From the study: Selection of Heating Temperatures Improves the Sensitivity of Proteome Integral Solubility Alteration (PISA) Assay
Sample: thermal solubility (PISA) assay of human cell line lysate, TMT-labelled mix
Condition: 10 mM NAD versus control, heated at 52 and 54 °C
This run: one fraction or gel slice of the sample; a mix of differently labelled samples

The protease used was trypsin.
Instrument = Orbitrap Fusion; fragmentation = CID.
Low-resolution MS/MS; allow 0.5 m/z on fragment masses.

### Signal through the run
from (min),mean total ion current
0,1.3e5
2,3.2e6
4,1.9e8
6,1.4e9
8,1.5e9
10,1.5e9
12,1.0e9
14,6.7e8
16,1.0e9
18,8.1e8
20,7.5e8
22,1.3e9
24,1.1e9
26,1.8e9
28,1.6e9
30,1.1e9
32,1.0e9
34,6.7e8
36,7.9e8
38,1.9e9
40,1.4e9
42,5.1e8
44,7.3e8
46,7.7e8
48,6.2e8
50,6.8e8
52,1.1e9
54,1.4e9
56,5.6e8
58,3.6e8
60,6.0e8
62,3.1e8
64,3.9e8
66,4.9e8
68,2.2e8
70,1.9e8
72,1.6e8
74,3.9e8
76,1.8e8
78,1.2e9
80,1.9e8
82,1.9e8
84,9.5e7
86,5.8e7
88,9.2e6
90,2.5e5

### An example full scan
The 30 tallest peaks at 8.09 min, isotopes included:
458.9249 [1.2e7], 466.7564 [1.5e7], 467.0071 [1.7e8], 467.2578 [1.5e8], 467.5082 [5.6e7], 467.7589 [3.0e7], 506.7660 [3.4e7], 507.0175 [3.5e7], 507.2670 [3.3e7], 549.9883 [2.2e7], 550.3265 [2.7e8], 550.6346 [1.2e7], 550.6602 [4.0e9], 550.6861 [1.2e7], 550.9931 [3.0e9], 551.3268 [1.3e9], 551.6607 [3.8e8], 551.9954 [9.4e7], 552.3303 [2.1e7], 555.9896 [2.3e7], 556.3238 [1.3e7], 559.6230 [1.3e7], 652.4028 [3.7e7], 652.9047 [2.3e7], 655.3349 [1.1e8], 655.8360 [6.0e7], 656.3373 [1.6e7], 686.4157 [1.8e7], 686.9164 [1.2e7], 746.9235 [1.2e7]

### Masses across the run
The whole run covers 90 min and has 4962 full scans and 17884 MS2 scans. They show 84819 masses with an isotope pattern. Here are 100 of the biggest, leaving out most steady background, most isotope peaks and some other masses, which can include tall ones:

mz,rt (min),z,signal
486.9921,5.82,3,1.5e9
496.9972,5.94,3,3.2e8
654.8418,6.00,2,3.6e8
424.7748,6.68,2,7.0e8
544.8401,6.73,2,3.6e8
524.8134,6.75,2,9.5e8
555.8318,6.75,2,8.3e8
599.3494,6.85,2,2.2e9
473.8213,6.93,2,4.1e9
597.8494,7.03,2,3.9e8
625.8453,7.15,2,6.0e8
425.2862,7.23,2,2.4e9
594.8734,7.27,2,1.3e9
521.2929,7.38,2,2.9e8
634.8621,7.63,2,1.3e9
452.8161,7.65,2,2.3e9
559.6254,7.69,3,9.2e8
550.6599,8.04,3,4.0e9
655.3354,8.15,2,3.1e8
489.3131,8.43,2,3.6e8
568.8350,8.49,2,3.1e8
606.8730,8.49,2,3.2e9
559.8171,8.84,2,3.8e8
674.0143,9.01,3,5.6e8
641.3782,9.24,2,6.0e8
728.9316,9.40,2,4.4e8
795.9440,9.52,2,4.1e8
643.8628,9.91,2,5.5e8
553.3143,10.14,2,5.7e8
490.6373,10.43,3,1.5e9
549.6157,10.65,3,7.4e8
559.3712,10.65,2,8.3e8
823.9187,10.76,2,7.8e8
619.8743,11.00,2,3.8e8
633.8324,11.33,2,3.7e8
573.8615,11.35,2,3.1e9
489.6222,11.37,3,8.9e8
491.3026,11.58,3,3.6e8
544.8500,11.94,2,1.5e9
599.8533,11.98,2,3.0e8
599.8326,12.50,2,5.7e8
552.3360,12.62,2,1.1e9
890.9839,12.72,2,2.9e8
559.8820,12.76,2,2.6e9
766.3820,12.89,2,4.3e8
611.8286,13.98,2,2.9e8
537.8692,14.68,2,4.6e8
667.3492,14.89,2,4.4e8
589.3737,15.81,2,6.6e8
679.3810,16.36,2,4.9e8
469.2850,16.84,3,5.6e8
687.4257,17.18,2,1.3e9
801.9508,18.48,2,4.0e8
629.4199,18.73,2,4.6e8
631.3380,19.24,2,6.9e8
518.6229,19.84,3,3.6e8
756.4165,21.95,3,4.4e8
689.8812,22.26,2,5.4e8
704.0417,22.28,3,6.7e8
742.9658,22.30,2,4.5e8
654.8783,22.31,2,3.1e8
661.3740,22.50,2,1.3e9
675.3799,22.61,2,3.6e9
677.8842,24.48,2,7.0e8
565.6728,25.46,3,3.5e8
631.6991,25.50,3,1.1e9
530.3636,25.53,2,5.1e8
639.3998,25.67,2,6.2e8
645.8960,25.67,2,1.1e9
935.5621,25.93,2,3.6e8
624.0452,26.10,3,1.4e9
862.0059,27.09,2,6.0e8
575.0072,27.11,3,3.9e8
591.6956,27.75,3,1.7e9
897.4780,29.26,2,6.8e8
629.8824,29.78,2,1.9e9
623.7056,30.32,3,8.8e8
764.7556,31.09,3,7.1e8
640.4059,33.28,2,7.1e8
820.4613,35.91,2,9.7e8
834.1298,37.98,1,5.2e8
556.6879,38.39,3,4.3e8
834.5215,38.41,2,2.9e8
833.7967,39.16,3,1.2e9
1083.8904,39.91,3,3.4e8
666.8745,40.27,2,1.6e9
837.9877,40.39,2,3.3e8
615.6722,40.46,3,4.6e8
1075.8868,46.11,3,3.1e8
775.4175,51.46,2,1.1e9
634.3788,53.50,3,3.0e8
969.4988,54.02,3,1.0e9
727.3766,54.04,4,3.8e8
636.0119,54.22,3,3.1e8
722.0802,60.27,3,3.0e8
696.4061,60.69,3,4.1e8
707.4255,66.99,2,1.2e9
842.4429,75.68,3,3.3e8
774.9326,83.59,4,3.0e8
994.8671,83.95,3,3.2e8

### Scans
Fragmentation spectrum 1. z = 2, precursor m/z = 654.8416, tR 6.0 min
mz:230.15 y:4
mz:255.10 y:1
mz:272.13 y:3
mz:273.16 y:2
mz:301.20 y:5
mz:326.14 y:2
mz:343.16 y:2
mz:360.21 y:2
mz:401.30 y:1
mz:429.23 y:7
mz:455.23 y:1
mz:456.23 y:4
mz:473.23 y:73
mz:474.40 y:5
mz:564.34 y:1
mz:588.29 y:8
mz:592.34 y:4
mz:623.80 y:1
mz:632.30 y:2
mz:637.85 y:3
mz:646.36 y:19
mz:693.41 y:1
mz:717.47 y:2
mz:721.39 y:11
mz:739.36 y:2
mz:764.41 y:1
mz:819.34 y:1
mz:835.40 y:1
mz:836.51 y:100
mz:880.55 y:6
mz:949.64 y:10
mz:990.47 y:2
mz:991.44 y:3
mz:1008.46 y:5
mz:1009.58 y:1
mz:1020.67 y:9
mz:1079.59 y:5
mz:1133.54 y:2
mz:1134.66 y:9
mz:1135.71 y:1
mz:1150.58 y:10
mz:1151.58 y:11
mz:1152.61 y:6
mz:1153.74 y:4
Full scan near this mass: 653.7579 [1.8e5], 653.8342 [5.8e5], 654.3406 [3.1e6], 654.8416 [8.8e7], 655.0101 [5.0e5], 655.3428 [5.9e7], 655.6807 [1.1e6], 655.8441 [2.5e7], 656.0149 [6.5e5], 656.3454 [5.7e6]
Explained peaks: y3 +ANR at 360.21, y4 +I at 473.23, y5 +D at 588.29, y6 +E at 717.47, y7 +Y at 880.55, y8 +Q at 1008.46, b1 +[TMT6plex]-A at 301.20, b2 +Q at 429.23, b3 +Y at 592.34, b4 +E at 721.39, b5 +D at 836.51, b6 +I at 949.64, b7 +A at 1020.67, b8 +N at 1134.66, y2-17 at 272.13, y4-17 at 456.23, y8-18 at 990.47, y8-17 at 991.44, y4 13C at 474.40, y8 13C at 1009.58, b8 13C at 1135.71
Assignment: [TMT6plex]-AQYEDIANR (0.99)

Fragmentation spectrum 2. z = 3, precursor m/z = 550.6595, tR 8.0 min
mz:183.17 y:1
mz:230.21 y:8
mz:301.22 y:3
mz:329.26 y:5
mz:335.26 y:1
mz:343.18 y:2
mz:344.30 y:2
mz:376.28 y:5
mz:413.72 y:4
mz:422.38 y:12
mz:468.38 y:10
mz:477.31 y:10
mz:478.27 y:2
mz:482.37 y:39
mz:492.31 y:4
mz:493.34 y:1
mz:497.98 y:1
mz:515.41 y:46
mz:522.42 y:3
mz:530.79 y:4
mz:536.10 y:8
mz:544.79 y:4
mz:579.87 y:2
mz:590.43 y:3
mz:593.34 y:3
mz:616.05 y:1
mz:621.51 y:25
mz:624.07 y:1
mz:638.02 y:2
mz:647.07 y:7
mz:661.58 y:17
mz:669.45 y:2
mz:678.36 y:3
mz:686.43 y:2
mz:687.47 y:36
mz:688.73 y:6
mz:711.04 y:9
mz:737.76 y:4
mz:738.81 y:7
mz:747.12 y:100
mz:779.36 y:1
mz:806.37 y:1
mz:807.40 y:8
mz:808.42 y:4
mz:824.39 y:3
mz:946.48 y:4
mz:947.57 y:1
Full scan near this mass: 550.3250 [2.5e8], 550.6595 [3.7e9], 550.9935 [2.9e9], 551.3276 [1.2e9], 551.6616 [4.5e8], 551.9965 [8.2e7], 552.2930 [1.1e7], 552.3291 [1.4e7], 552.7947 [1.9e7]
Explained peaks: y1 +K[TMT6plex] at 376.28, y2 +T at 477.31, y3 +L at 590.43, y4 +P at 687.47, y5^2+ +R at 422.38, y7^2+ +GE at 515.41, y9^2+ +YE at 661.58, b1 +[TMT6plex]-V at 329.26, b2 +Y at 492.31, b3 +E at 621.51, b4 +G at 678.36, b5 +E at 807.40, b6^2+ +R at 482.37, b7^2+ +P at 530.79, b6-17 at 946.48, a1 at 301.22, a3 at 593.34, p-18^3+ at 544.79, y2 13C at 478.27, b2 13C at 493.34, b5 13C at 808.42, b6-17 13C at 947.57
Assignment: [TMT6plex]-VYEGERPLTK[TMT6plex] (0.99)

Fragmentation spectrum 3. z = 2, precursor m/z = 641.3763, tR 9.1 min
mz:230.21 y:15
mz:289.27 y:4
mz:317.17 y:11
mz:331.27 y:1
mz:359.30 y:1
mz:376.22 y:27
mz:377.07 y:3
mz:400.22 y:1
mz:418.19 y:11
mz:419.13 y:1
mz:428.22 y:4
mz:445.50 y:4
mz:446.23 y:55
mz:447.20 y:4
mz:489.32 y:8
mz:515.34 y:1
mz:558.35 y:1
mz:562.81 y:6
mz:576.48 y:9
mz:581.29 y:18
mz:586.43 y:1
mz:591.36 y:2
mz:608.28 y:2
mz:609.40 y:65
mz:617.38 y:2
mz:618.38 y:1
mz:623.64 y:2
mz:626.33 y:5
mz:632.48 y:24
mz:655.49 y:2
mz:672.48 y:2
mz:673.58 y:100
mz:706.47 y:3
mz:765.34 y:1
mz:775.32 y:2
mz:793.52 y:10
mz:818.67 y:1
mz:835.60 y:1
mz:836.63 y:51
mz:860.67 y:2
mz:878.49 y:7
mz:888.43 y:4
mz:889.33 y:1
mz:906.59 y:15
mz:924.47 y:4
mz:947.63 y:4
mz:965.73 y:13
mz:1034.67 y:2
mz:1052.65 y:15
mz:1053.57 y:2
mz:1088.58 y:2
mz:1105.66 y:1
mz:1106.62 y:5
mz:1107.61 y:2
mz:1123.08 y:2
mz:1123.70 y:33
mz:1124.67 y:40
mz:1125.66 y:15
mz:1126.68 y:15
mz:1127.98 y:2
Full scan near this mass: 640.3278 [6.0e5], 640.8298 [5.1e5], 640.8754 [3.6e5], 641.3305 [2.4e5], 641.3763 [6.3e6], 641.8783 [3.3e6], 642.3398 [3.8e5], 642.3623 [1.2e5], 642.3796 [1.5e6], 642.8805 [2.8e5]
Explained peaks: y1 +K[TMT6plex] at 376.22, y2 +I at 489.32, y3 +S at 576.48, y4 +P at 673.58, y5 +Y at 836.63, y6 +E at 965.73, b1 +[TMT6plex]-S at 317.17, b2 +E at 446.23, b3 +Y at 609.40, b4 +P at 706.47, b5 +S at 793.52, b6 +I at 906.59, y4-18 at 655.49, y6-18 at 947.63, b2-18 at 428.22, b6-18 at 888.43, a1 at 289.27, a2 at 418.19, a3 at 581.29, a6 at 878.49, p-18^2+ at 632.48, y1 13C at 377.07, b2 13C at 447.20, b6-18 13C at 889.33
Assignment: [TMT6plex]-SEYPSIK[TMT6plex] (0.99)

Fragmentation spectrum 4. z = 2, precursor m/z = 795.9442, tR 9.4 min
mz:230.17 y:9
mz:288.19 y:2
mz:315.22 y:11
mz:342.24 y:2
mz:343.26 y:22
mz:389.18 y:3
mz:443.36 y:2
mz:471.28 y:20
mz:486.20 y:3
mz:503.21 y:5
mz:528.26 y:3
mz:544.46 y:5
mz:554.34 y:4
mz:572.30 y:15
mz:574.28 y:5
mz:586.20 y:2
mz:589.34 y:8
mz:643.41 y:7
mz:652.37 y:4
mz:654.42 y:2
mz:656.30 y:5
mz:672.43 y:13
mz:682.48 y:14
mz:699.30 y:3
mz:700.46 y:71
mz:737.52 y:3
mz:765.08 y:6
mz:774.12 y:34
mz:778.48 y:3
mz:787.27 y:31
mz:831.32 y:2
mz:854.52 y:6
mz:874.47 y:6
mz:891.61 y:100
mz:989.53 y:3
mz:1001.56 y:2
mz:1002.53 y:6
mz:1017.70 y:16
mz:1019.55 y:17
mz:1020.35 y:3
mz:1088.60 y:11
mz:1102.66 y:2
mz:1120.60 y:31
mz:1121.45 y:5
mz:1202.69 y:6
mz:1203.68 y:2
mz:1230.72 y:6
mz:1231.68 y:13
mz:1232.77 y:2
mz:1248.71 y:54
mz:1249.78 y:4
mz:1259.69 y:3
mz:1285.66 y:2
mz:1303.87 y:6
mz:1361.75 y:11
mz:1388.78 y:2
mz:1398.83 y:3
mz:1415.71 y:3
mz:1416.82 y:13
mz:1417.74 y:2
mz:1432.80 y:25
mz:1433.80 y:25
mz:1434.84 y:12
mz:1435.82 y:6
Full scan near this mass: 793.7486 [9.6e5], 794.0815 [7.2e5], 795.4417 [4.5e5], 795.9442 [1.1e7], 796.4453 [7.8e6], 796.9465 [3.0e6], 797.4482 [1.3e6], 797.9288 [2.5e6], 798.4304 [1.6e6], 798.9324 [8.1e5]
Explained peaks: y2 +LR at 288.19, y3 +T at 389.18, y4 +N at 503.21, y5 +A at 574.28, y6 +Y at 737.52, y8 +PG at 891.61, y9 +Q at 1019.55, y10 +T at 1120.60, y11 +Q at 1248.71, b1 +[TMT6plex]-I at 343.26, b2 +Q at 471.28, b3 +T at 572.30, b4 +Q at 700.46, b6 +PG at 854.52, b7 +Y at 1017.70, b8 +A at 1088.60, b9 +N at 1202.69, b11 +TL at 1416.82, y4-17 at 486.20, y8-17 at 874.47, y9-18 at 1001.56, y9-17 at 1002.53, y10-18 at 1102.66, y11-18 at 1230.72, y11-17 at 1231.68, b3-18 at 554.34, b4-18 at 682.48, b10-18 at 1285.66, b11-18 at 1398.83, a1 at 315.22, a2 at 443.36, a3 at 544.46, a4 at 672.43, a7 at 989.53, a11 at 1388.78, p-18^2+ at 787.27, y10 13C at 1121.45, b9 13C at 1203.68, y11-17 13C at 1232.77, y11 13C at 1249.78, b11 13C at 1417.74
Assignment: [TMT6plex]-IQTQPGYANTLR (0.99)

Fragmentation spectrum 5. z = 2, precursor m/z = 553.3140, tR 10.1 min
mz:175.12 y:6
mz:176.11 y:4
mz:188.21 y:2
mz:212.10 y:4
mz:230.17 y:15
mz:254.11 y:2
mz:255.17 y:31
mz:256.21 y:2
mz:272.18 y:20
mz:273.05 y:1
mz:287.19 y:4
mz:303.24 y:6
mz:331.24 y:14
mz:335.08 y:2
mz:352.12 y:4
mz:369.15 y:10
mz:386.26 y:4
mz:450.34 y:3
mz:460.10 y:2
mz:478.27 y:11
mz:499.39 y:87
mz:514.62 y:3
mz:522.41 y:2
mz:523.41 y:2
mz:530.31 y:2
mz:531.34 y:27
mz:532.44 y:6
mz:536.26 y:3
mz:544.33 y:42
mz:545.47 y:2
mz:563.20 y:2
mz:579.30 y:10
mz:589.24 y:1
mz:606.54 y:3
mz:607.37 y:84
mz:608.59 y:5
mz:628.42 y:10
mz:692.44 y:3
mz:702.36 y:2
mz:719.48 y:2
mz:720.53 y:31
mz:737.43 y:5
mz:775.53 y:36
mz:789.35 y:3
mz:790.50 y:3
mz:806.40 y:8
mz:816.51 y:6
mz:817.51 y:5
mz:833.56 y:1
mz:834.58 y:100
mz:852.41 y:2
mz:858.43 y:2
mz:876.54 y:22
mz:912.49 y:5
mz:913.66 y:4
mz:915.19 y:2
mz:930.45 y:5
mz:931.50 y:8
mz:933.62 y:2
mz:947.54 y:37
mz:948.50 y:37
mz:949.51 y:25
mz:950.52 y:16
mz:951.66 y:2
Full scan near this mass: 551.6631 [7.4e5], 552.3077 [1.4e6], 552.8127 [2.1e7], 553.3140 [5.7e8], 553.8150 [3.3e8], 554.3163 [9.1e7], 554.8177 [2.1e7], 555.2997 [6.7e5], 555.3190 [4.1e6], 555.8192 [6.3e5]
Explained peaks: y1 +R at 175.12, y2 +P at 272.18, y3 +N at 386.26, y4 +I at 499.39, y5 +E at 628.42, y6 +F at 775.53, b1 +[TMT6plex]-T at 331.24, b2 +F at 478.27, b3 +E at 607.37, b4 +I at 720.53, b5 +N at 834.58, b6 +P at 931.50, y2-18 at 254.11, y2-17 at 255.17, y3-17 at 369.15, b5-18 at 816.51, a1 at 303.24, a2 at 450.34, a3 at 579.30, a4 at 692.44, a5 at 806.40, p-18^2+ at 544.33
Assignment: [TMT6plex]-TFEINPR (0.99)

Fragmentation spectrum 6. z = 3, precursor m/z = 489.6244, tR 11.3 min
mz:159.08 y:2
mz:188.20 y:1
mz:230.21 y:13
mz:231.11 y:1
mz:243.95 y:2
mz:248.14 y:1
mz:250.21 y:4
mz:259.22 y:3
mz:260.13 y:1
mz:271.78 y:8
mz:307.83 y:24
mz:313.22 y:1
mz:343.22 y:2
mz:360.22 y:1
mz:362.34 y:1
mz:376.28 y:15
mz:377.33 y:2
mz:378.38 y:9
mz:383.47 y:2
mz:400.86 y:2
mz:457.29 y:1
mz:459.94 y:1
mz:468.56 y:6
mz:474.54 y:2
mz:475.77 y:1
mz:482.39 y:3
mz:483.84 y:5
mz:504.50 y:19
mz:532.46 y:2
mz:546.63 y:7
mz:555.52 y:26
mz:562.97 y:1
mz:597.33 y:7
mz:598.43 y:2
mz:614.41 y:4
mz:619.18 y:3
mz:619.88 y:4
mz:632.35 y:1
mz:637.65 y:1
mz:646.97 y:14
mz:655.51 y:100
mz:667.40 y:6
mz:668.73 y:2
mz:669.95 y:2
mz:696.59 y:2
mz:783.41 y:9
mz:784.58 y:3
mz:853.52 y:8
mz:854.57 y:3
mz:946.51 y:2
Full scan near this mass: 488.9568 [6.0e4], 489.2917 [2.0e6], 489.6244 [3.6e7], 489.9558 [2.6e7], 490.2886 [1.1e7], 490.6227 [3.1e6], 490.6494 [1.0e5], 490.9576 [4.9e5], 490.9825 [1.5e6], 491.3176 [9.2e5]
Explained peaks: y1 +K[TMT6plex] at 376.28, y2 +Q at 504.50, y3 +Y at 667.40, y4 +W at 853.52, b2^2+ +[TMT6plex]-IR at 250.21, b3 +D at 614.41, b3^2+ at 307.83, b4^2+ +W at 400.86, b3-17 at 597.33, b4-17 at 783.41, p-18^3+ at 483.84, y1 13C at 377.33, b3-17 13C at 598.43, b4-17 13C at 784.58, y4 13C at 854.57
Assignment: [TMT6plex]-IRDWYQK[TMT6plex] (0.98)

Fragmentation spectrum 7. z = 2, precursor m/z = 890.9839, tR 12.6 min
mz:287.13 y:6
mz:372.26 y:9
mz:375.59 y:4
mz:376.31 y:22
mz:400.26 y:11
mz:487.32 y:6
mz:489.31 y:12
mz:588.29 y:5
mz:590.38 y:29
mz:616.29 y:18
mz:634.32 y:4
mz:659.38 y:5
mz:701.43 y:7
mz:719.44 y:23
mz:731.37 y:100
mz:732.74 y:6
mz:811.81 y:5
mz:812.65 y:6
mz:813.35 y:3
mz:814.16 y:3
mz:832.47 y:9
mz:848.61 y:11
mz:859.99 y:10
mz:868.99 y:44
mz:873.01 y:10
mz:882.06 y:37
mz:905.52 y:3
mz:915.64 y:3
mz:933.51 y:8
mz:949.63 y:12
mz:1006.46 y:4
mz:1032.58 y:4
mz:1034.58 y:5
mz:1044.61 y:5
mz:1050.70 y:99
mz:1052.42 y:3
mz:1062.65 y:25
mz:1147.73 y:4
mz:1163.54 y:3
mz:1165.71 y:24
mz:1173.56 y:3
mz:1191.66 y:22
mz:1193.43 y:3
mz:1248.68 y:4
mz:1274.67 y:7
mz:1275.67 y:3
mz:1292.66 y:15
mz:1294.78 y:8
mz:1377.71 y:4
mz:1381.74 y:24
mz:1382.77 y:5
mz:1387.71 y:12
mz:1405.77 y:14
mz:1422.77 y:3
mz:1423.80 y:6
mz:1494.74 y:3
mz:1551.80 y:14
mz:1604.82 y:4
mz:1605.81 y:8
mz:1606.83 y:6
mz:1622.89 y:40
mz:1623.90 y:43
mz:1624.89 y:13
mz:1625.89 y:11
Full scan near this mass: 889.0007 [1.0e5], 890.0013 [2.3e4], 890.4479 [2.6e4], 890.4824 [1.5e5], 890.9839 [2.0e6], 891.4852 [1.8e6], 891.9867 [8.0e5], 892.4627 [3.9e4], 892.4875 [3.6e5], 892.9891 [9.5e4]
Explained peaks: y1 +K[TMT6plex] at 376.31, y2 +L at 489.31, y3 +T at 590.38, y4 +E at 719.44, y5 +E at 848.61, y6 +T at 949.63, y7 +T at 1050.70, y8 +D at 1165.71, y9 +E at 1294.78, y10 +S at 1381.74, y11 +L at 1494.74, b1 +[TMT6plex]-G at 287.13, b2 +L at 400.26, b3 +S at 487.32, b4 +E at 616.29, b5 +D at 731.37, b6 +T at 832.47, b7 +T at 933.51, b8 +E at 1062.65, b9 +E at 1191.66, b10 +T at 1292.66, b11 +L at 1405.77, y4-18 at 701.43, y7-18 at 1032.58, y8-18 at 1147.73, b7-18 at 915.64, b8-18 at 1044.61, b9-18 at 1173.56, b10-18 at 1274.67, b11-18 at 1387.71, a2 at 372.26, a4 at 588.29, a7 at 905.52, a8 at 1034.58, a9 at 1163.54, a11 at 1377.71, p-18^2+ at 882.06, b10-18 13C at 1275.67, y10 13C at 1382.77
Assignment: [TMT6plex]-GLSEDTTEETLK[TMT6plex] (0.99)

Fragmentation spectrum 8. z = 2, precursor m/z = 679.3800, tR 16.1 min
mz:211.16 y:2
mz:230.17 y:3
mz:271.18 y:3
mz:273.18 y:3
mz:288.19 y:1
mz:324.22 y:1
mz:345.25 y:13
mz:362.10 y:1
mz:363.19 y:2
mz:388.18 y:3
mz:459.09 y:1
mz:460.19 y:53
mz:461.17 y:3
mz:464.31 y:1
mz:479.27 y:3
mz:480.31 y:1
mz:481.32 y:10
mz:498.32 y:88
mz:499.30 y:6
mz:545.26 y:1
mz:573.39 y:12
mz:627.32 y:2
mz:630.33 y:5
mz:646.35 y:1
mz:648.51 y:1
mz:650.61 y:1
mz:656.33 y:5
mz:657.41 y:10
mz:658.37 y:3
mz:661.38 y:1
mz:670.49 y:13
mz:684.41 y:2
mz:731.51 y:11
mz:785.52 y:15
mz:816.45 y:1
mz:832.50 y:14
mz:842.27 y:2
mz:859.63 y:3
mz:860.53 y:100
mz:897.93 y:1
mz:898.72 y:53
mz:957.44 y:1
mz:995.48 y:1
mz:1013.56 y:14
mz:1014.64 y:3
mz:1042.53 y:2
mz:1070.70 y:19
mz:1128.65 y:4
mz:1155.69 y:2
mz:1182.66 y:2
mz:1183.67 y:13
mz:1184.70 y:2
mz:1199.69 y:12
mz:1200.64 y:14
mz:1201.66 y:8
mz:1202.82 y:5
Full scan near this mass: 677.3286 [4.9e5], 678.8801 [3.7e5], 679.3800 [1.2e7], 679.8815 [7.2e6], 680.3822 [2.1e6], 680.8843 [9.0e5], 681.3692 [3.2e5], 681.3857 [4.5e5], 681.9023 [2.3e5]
Explained peaks: y4 at 498.32, y6 +GE at 684.41, y7 +T at 785.52, y8 +I at 898.72, y9 +D at 1013.56, b1 +[TMT6plex]-D at 345.25, b2 +D at 460.19, b3 +I at 573.39, b5 +TG at 731.51, b6 +E at 860.53, b8 +PL at 1070.70, b9 +I at 1183.67, y2-17 at 271.18, y4-17 at 481.32, b4-18 at 656.33, b4-17 at 657.41, a6 at 832.50, p-18^2+ at 670.49, b2 13C at 461.17, y4 13C at 499.30, b4-17 13C at 658.37, y9 13C at 1014.64, b9 13C at 1184.70
Assignment: [TMT6plex]-DDITGEPLIR (0.99)

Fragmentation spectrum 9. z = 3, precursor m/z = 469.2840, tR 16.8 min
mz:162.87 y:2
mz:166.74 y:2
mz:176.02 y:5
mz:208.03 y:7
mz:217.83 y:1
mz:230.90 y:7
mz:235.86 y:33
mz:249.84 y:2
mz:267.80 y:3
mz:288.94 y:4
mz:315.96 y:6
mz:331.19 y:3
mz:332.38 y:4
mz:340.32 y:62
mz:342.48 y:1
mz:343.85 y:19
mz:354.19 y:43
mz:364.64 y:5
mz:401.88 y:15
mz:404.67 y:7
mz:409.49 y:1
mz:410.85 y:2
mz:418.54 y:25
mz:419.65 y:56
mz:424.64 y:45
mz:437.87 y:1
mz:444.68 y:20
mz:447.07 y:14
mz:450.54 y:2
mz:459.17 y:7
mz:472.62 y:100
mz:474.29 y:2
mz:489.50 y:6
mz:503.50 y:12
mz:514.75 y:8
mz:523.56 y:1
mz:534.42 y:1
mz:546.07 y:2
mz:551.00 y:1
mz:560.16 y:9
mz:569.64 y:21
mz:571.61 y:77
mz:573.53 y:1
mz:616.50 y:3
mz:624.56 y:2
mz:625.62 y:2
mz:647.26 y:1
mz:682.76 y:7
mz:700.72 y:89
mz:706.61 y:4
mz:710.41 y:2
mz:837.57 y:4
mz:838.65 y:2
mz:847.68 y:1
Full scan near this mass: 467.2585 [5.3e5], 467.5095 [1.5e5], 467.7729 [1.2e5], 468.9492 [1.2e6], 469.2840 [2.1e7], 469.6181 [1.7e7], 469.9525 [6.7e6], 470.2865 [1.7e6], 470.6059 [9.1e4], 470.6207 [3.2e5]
Explained peaks: y4 at 514.75, y5 +G at 571.61, y6 +E at 700.72, y7^2+ +H at 419.65, b2 +[TMT6plex]-LE at 472.62, b3 +P at 569.64, b4 +H at 706.61, b4^2+ at 354.19, b5^2+ +E at 418.54, b6^2+ +G at 447.07, b7^2+ +L at 503.50, b8^2+ +L at 560.16, y6-18 at 682.76, y8-18^2+ at 459.17, a2 at 444.68
Assignment: [TMT6plex]-LEPHEGLLLR (0.99)

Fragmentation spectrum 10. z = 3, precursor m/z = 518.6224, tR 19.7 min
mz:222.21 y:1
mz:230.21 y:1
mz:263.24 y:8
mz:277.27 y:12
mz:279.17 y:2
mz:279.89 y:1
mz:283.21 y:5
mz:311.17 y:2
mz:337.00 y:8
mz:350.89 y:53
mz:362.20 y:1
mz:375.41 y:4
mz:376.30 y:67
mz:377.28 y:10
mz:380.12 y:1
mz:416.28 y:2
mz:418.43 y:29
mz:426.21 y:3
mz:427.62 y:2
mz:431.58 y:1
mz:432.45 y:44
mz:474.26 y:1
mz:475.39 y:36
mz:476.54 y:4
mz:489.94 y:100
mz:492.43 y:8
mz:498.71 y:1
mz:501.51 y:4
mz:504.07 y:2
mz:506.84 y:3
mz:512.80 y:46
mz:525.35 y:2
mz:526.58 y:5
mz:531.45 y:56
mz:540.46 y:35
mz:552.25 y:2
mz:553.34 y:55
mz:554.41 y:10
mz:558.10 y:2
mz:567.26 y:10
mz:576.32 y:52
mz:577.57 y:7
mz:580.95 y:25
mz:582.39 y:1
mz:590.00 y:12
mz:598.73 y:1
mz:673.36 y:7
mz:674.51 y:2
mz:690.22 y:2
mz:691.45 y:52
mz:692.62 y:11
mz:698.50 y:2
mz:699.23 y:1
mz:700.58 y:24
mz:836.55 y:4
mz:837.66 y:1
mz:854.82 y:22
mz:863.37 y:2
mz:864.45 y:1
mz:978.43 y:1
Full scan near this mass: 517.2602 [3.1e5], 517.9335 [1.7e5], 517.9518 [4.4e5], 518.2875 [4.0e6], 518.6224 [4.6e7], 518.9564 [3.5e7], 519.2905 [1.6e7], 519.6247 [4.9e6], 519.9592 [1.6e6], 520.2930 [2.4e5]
Explained peaks: y1 +K[TMT6plex] at 376.30, y2 +V at 475.39, y3 +T at 576.32, y4 +D at 691.45, y6^2+ +FY at 501.51, b1 +[TMT6plex]-W at 416.28, b2 +H at 553.34, b2^2+ at 277.27, b3 +F at 700.58, b3^2+ at 350.89, b4^2+ +Y at 432.45, b5^2+ +D at 489.94, b6^2+ +T at 540.46, b7^2+ +V at 590.00, y4-18 at 673.36, y5-18 at 836.55, y6-18^2+ at 492.43, b6-18^2+ at 531.45, b7-18^2+ at 580.95, a2 at 525.35, p-18^3+ at 512.80, y1 13C at 377.28, y2 13C at 476.54, b2 13C at 554.41, y4-18 13C at 674.51, y4 13C at 692.62, y5-18 13C at 837.66
Assignment: [TMT6plex]-WHFYDTVK[TMT6plex] (0.99)

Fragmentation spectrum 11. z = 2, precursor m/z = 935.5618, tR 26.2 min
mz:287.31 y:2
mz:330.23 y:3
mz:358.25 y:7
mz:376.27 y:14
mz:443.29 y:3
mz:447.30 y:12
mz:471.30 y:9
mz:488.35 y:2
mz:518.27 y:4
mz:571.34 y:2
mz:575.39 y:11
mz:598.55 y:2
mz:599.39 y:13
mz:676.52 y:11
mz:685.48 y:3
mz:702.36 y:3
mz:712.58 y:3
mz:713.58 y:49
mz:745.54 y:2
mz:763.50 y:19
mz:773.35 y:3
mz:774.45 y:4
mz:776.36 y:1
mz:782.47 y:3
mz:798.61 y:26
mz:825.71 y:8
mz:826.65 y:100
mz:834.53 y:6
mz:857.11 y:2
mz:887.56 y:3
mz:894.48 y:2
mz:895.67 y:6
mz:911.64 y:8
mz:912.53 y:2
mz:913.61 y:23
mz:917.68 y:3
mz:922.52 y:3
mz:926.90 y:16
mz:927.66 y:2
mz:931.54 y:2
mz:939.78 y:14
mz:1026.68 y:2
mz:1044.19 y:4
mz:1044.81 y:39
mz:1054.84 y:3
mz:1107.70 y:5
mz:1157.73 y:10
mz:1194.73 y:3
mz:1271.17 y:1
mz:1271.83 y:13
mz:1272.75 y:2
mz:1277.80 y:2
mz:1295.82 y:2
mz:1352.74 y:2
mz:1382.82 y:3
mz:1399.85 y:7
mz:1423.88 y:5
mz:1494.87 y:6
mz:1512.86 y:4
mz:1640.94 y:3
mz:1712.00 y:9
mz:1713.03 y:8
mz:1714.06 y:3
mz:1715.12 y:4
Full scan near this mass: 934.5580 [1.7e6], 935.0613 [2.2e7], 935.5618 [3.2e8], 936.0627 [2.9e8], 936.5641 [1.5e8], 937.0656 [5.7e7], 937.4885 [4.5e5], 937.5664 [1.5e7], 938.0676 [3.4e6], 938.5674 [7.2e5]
Explained peaks: y1 +K[TMT6plex] at 376.27, y2 +A at 447.30, y3 +A at 518.27, y4 +G at 575.39, y5 +T at 676.52, y6 +S at 763.50, y7 +A at 834.53, y8 +P at 931.54, y9 +I at 1044.81, y10 +I at 1157.73, y11 +N at 1271.83, y12 +Q at 1399.85, y13 +L at 1512.86, b1 +[TMT6plex]-G at 287.31, b2 +A at 358.25, b3 +L at 471.30, b4 +Q at 599.39, b5 +N at 713.58, b6 +I at 826.65, b7 +I at 939.78, b9 +PA at 1107.70, b10 +S at 1194.73, b11 +T at 1295.82, b12 +G at 1352.74, b13 +A at 1423.88, b14 +A at 1494.87, y8-18 at 913.61, y9-18 at 1026.68, y12-17 at 1382.82, b7-17 at 922.52, b11-18 at 1277.80, a2 at 330.23, a3 at 443.29, a4 at 571.34, a5 at 685.48, a6 at 798.61, a7 at 911.64, p-18^2+ at 926.90, y11 13C at 1272.75
Assignment: [TMT6plex]-GALQNIIPASTGAAK[TMT6plex] (0.99)

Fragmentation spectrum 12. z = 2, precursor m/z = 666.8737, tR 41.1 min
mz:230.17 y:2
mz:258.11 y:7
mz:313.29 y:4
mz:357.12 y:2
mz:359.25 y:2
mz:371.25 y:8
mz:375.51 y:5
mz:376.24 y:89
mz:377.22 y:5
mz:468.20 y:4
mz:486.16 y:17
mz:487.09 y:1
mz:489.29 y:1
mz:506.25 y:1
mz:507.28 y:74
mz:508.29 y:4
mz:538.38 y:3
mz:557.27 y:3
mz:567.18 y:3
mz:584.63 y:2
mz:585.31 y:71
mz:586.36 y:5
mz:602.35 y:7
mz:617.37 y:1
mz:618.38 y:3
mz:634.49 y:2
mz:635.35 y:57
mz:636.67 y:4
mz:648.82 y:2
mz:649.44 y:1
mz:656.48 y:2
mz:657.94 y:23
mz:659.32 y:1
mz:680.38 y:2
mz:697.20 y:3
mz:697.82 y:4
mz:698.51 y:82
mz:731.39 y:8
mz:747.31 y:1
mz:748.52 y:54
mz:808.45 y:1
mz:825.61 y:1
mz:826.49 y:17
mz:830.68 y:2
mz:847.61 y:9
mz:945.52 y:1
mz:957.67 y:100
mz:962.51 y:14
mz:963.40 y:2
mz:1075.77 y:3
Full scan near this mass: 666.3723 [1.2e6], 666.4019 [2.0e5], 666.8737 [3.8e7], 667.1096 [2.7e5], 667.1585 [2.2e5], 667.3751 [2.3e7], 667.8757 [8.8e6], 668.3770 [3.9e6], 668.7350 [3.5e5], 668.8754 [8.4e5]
Explained peaks: y1 +K[TMT6plex] at 376.24, y2 +M at 507.28, y3 +Q at 635.35, y4 +L at 748.52, y5 +V at 847.61, y6 +D at 962.51, y7 +L at 1075.77, y7^2+ at 538.38, y9^2+ +GA at 602.35, b3 +[Acetyl]-SGA at 258.11, b4 +L at 371.25, b5 +D at 486.16, b6 +V at 585.31, b7 +L at 698.51, b8 +Q at 826.49, b9 +M at 957.67, y3-17 at 618.38, y4-17 at 731.39, b5-18 at 468.20, b6-18 at 567.18, a3 at 230.17, a6 at 557.27, p-18^2+ at 657.94, y1 13C at 377.22, b5 13C at 487.09, y2 13C at 508.29, b6 13C at 586.36, y6 13C at 963.40
Assignment: [Acetyl]-SGALDVLQMK[TMT6plex] (0.99)

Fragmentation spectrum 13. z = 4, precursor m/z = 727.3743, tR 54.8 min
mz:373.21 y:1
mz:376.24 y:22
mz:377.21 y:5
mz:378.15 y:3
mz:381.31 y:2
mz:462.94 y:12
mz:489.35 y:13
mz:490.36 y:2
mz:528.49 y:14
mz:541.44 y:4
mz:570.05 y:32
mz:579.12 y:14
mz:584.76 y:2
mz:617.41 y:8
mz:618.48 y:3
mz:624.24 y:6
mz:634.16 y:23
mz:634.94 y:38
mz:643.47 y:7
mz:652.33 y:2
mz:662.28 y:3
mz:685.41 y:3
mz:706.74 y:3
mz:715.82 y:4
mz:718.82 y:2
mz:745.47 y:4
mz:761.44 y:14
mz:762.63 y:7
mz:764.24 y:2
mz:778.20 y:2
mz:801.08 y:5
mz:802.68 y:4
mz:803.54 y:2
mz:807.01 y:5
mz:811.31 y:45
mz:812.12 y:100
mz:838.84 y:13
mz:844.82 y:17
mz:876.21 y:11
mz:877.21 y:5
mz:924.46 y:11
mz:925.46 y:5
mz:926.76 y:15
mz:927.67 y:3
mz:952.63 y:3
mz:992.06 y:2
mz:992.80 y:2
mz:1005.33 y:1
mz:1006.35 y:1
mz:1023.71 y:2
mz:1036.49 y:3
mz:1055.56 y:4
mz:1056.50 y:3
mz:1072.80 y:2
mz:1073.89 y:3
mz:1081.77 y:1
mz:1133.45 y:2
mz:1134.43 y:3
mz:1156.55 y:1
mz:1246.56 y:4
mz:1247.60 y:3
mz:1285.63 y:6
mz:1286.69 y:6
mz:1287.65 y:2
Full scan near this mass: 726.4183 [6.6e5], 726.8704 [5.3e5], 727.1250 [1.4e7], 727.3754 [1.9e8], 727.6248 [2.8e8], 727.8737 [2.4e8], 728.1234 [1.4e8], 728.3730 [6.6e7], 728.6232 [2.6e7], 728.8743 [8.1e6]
Explained peaks: y1 +K[TMT6plex] at 376.24, y2 +L at 489.35, y3 +Q at 617.41, y4 +Q at 745.47, y11^2+ at 811.31, y12^2+ +E at 876.21, y13^2+ +T at 926.76, y14^2+ +M at 992.06, b4 at 662.28, b5 +V at 761.44, b6 +Y at 924.46, b6^2+ at 462.94, b7 +M at 1055.56, b7^2+ at 528.49, b8 +T at 1156.55, b9 +E at 1285.63, y1 13C at 377.21, y2 13C at 490.36, y3 13C at 618.48, b5 13C at 762.63, b6 13C at 925.46, b7 13C at 1056.50, b9 13C at 1286.69
Assignment: [TMT6plex]-GFEVVYMTEPIDEYC[Carbamidomethyl]VQQLK[TMT6plex] (0.99)

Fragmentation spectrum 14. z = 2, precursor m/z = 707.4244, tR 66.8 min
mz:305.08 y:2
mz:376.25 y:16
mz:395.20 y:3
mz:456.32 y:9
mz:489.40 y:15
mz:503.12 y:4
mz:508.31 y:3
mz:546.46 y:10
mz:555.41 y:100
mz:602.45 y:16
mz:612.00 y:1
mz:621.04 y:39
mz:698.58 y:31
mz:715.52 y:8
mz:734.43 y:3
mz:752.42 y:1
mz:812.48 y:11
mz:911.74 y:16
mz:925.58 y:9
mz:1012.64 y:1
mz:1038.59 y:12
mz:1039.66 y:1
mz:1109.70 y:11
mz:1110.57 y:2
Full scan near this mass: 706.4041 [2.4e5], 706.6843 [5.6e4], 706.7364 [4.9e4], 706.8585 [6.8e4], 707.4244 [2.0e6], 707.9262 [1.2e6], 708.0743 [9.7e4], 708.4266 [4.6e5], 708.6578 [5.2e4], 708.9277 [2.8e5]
Explained peaks: y1 +K[TMT6plex] at 376.25, y2 +L at 489.40, y3 +L at 602.45, y4 +I at 715.52, y6 +PV at 911.74, y6^2+ at 456.32, y7 +T at 1012.64, y8 +P at 1109.70, y8^2+ at 555.41, y9^2+ +M at 621.04, b2 +[Acetyl]-MM at 305.08, b4 +PT at 503.12, b7 +PVI at 812.48, b8 +L at 925.58, b9 +L at 1038.59, y8-18^2+ at 546.46, p-18^2+ at 698.58, b9 13C at 1039.66, y8 13C at 1110.57
Assignment: [Acetyl]-MMPTPVILLK[TMT6plex] (0.99)

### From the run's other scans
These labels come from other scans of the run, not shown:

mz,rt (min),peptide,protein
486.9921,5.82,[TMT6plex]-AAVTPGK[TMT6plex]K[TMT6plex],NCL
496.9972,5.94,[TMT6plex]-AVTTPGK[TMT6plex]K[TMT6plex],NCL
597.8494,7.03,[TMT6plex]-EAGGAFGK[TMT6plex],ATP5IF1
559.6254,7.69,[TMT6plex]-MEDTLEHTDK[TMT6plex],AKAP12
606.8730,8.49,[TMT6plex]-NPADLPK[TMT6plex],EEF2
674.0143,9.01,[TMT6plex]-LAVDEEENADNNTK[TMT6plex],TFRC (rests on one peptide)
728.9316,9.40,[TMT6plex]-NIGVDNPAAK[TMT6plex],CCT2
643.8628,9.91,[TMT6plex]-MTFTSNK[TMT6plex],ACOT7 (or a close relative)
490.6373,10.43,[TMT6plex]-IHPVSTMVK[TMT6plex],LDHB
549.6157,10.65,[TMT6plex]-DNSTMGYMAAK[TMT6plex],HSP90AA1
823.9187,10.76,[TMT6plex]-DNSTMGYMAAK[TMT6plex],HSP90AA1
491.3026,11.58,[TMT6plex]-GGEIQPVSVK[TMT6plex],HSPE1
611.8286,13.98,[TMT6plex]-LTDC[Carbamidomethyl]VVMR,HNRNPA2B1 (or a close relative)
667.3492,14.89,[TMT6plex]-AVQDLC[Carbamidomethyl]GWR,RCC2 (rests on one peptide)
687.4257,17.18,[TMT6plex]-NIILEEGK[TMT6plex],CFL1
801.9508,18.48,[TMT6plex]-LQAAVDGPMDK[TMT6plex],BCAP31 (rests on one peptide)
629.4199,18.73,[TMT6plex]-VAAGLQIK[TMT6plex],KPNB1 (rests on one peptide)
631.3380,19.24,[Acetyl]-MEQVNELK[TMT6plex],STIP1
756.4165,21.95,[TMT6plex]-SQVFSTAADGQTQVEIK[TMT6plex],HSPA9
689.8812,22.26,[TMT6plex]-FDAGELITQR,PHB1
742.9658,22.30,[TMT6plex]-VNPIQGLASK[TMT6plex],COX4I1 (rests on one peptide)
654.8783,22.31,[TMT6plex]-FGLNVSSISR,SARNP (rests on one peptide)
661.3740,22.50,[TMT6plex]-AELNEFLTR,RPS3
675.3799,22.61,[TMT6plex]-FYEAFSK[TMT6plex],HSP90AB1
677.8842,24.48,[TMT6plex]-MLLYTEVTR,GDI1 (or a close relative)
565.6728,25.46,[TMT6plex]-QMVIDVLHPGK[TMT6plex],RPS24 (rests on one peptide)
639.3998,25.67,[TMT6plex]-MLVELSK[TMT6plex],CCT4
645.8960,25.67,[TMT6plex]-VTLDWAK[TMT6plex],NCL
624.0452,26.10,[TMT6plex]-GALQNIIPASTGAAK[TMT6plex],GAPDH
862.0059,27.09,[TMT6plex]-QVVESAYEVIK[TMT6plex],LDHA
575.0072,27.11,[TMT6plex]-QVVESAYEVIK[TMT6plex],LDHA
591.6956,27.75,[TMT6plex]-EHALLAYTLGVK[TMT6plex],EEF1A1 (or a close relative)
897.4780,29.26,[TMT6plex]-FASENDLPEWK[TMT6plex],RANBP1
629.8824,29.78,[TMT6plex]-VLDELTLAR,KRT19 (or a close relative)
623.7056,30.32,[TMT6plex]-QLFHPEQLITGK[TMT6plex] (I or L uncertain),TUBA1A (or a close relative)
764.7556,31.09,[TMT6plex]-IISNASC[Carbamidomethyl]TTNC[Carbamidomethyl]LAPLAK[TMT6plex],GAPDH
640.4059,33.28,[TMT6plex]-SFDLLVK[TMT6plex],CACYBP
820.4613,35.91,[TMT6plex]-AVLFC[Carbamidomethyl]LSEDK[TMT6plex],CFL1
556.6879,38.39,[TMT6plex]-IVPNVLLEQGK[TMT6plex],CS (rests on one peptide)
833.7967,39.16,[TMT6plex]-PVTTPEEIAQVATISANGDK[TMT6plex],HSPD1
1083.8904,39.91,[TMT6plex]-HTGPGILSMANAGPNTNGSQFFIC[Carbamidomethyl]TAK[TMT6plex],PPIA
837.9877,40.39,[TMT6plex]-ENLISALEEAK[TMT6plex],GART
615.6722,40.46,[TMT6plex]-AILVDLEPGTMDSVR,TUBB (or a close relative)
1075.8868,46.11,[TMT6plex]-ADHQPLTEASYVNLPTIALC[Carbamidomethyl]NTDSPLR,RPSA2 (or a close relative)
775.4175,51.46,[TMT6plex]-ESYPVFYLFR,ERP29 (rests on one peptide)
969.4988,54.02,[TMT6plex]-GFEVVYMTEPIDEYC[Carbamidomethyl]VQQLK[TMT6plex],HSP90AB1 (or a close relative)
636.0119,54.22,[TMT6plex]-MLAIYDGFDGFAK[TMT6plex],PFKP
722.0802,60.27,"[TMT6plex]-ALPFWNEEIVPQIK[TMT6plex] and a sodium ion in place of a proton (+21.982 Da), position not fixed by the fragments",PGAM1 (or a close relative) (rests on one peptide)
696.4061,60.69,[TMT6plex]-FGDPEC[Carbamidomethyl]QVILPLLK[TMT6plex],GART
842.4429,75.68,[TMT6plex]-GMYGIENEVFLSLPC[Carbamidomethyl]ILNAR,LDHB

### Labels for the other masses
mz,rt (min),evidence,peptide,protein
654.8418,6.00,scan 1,[TMT6plex]-AQYEDIANR,KRT8 (or a close relative)
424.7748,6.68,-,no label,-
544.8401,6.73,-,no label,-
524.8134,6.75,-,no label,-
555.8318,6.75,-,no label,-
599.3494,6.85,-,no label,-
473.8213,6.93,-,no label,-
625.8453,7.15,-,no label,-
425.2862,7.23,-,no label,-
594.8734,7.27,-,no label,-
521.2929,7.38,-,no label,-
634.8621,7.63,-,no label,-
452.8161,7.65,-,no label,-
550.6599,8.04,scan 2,[TMT6plex]-VYEGERPLTK[TMT6plex],HSPA5
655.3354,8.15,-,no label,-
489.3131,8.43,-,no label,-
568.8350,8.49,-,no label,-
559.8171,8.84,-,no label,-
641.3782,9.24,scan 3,[TMT6plex]-SEYPSIK[TMT6plex],NPC2
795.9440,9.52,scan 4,[TMT6plex]-IQTQPGYANTLR,SLC25A3
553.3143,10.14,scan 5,[TMT6plex]-TFEINPR,HSP90B1 (or a close relative)
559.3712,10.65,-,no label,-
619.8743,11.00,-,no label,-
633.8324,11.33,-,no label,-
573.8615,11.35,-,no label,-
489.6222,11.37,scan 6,[TMT6plex]-IRDWYQK[TMT6plex],KRT19 (or a close relative)
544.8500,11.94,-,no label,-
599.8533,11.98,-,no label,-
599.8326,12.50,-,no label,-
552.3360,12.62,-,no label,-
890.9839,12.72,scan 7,[TMT6plex]-GLSEDTTEETLK[TMT6plex],NCL
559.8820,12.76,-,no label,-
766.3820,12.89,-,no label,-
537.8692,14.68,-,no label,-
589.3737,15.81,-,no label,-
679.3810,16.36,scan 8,[TMT6plex]-DDITGEPLIR,AK2
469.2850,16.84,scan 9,[TMT6plex]-LEPHEGLLLR,SLC3A2
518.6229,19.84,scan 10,[TMT6plex]-WHFYDTVK[TMT6plex],SDHA
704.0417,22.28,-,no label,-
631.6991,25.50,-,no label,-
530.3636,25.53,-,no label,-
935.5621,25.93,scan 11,[TMT6plex]-GALQNIIPASTGAAK[TMT6plex],GAPDH
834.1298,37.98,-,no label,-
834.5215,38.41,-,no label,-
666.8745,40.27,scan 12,[Acetyl]-SGALDVLQMK[TMT6plex],RPSA2 (or a close relative)
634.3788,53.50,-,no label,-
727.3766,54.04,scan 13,[TMT6plex]-GFEVVYMTEPIDEYC[Carbamidomethyl]VQQLK[TMT6plex],HSP90AB1 (or a close relative)
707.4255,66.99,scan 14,[Acetyl]-MMPTPVILLK[TMT6plex],CCT7
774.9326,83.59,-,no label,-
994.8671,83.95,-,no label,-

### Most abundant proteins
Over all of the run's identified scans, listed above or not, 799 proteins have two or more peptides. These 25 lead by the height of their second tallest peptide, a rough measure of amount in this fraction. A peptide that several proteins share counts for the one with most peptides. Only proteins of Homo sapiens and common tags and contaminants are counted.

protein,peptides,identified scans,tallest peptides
"Nucleolin (NCL, P19338)",8,14,1.5e9 1.1e9 3.2e8
"Heat shock protein HSP 90-beta (HSP90AB1, P08238)",18,138,3.6e9 1.0e9 3.3e8
"Cofilin-1 (CFL1, P23528)",6,38,1.3e9 9.7e8 5.7e7
"Keratin, type I cytoskeletal 19 (KRT19, P08727)",4,38,1.9e9 8.9e8 2.9e6
"Glyceraldehyde-3-phosphate dehydrogenase (GAPDH, P04406)",12,82,1.4e9 7.1e8 5.2e7
"Small ribosomal subunit protein uS3 (RPS3, P23396)",2,6,1.3e9 5.7e8
"Elongation factor 1-alpha 1 (EEF1A1, P68104) (or a close relative)",5,79,1.7e9 4.9e8 6.0e6
"L-lactate dehydrogenase B chain (LDHB, P07195)",7,38,1.5e9 3.3e8 1.3e8
"Trifunctional purine biosynthetic protein adenosine-3 (GART, P22102)",6,37,4.1e8 3.3e8 2.7e7
"Small ribosomal subunit protein uS2B (RPSA2, A0A8I5KQE6) (or a close relative)",2,20,1.6e9 3.1e8
"T-complex protein 1 subunit eta (CCT7, Q99832)",9,66,1.2e9 2.9e8 4.4e7
"Calcyclin-binding protein (CACYBP, Q9HB71)",2,17,7.1e8 2.9e8
"Keratin, type II cytoskeletal 8 (KRT8, P05787)",8,84,3.6e8 2.6e8 9.5e7
"60 kDa heat shock protein, mitochondrial (HSPD1, P10809)",9,41,1.2e9 2.5e8 1.2e8
"Endoplasmic reticulum chaperone BiP (HSPA5, P11021)",6,12,4.0e9 2.2e8 1.6e7
"Protein disulfide-isomerase A3 (PDIA3, P30101)",14,48,2.0e8 1.7e8 9.4e7
"Solute carrier family 25 member 3 (SLC25A3, Q00325)",3,6,4.1e8 1.6e8 1.1e7
"Protein arginine N-methyltransferase 1 (PRMT1, Q99873)",4,8,1.8e8 1.5e8 3.1e7
"26S proteasome non-ATPase regulatory subunit 1 (PSMD1, Q99460)",4,9,2.5e8 1.4e8 2.9e6
"Adenylyl cyclase-associated protein 1 (CAP1, Q01518)",4,6,1.6e8 1.4e8 5.7e5
"Amino acid transporter heavy chain SLC3A2 (SLC3A2, P08195)",5,12,5.6e8 1.3e8 1.6e6
"Filamin-A (FLNA, P21333)",12,15,3.3e8 1.1e8 6.5e7
"Alpha-actinin-4 (ACTN4, O43707)",7,40,1.5e8 1.0e8 2.8e7
"Cullin-associated NEDD8-dissociated protein 1 (CAND1, Q86VP6)",5,9,1.2e8 9.7e7 2.7e7
"Keratin, type I cytoskeletal 18 (KRT18, P05783)",7,8,1.6e8 9.0e7 4.1e7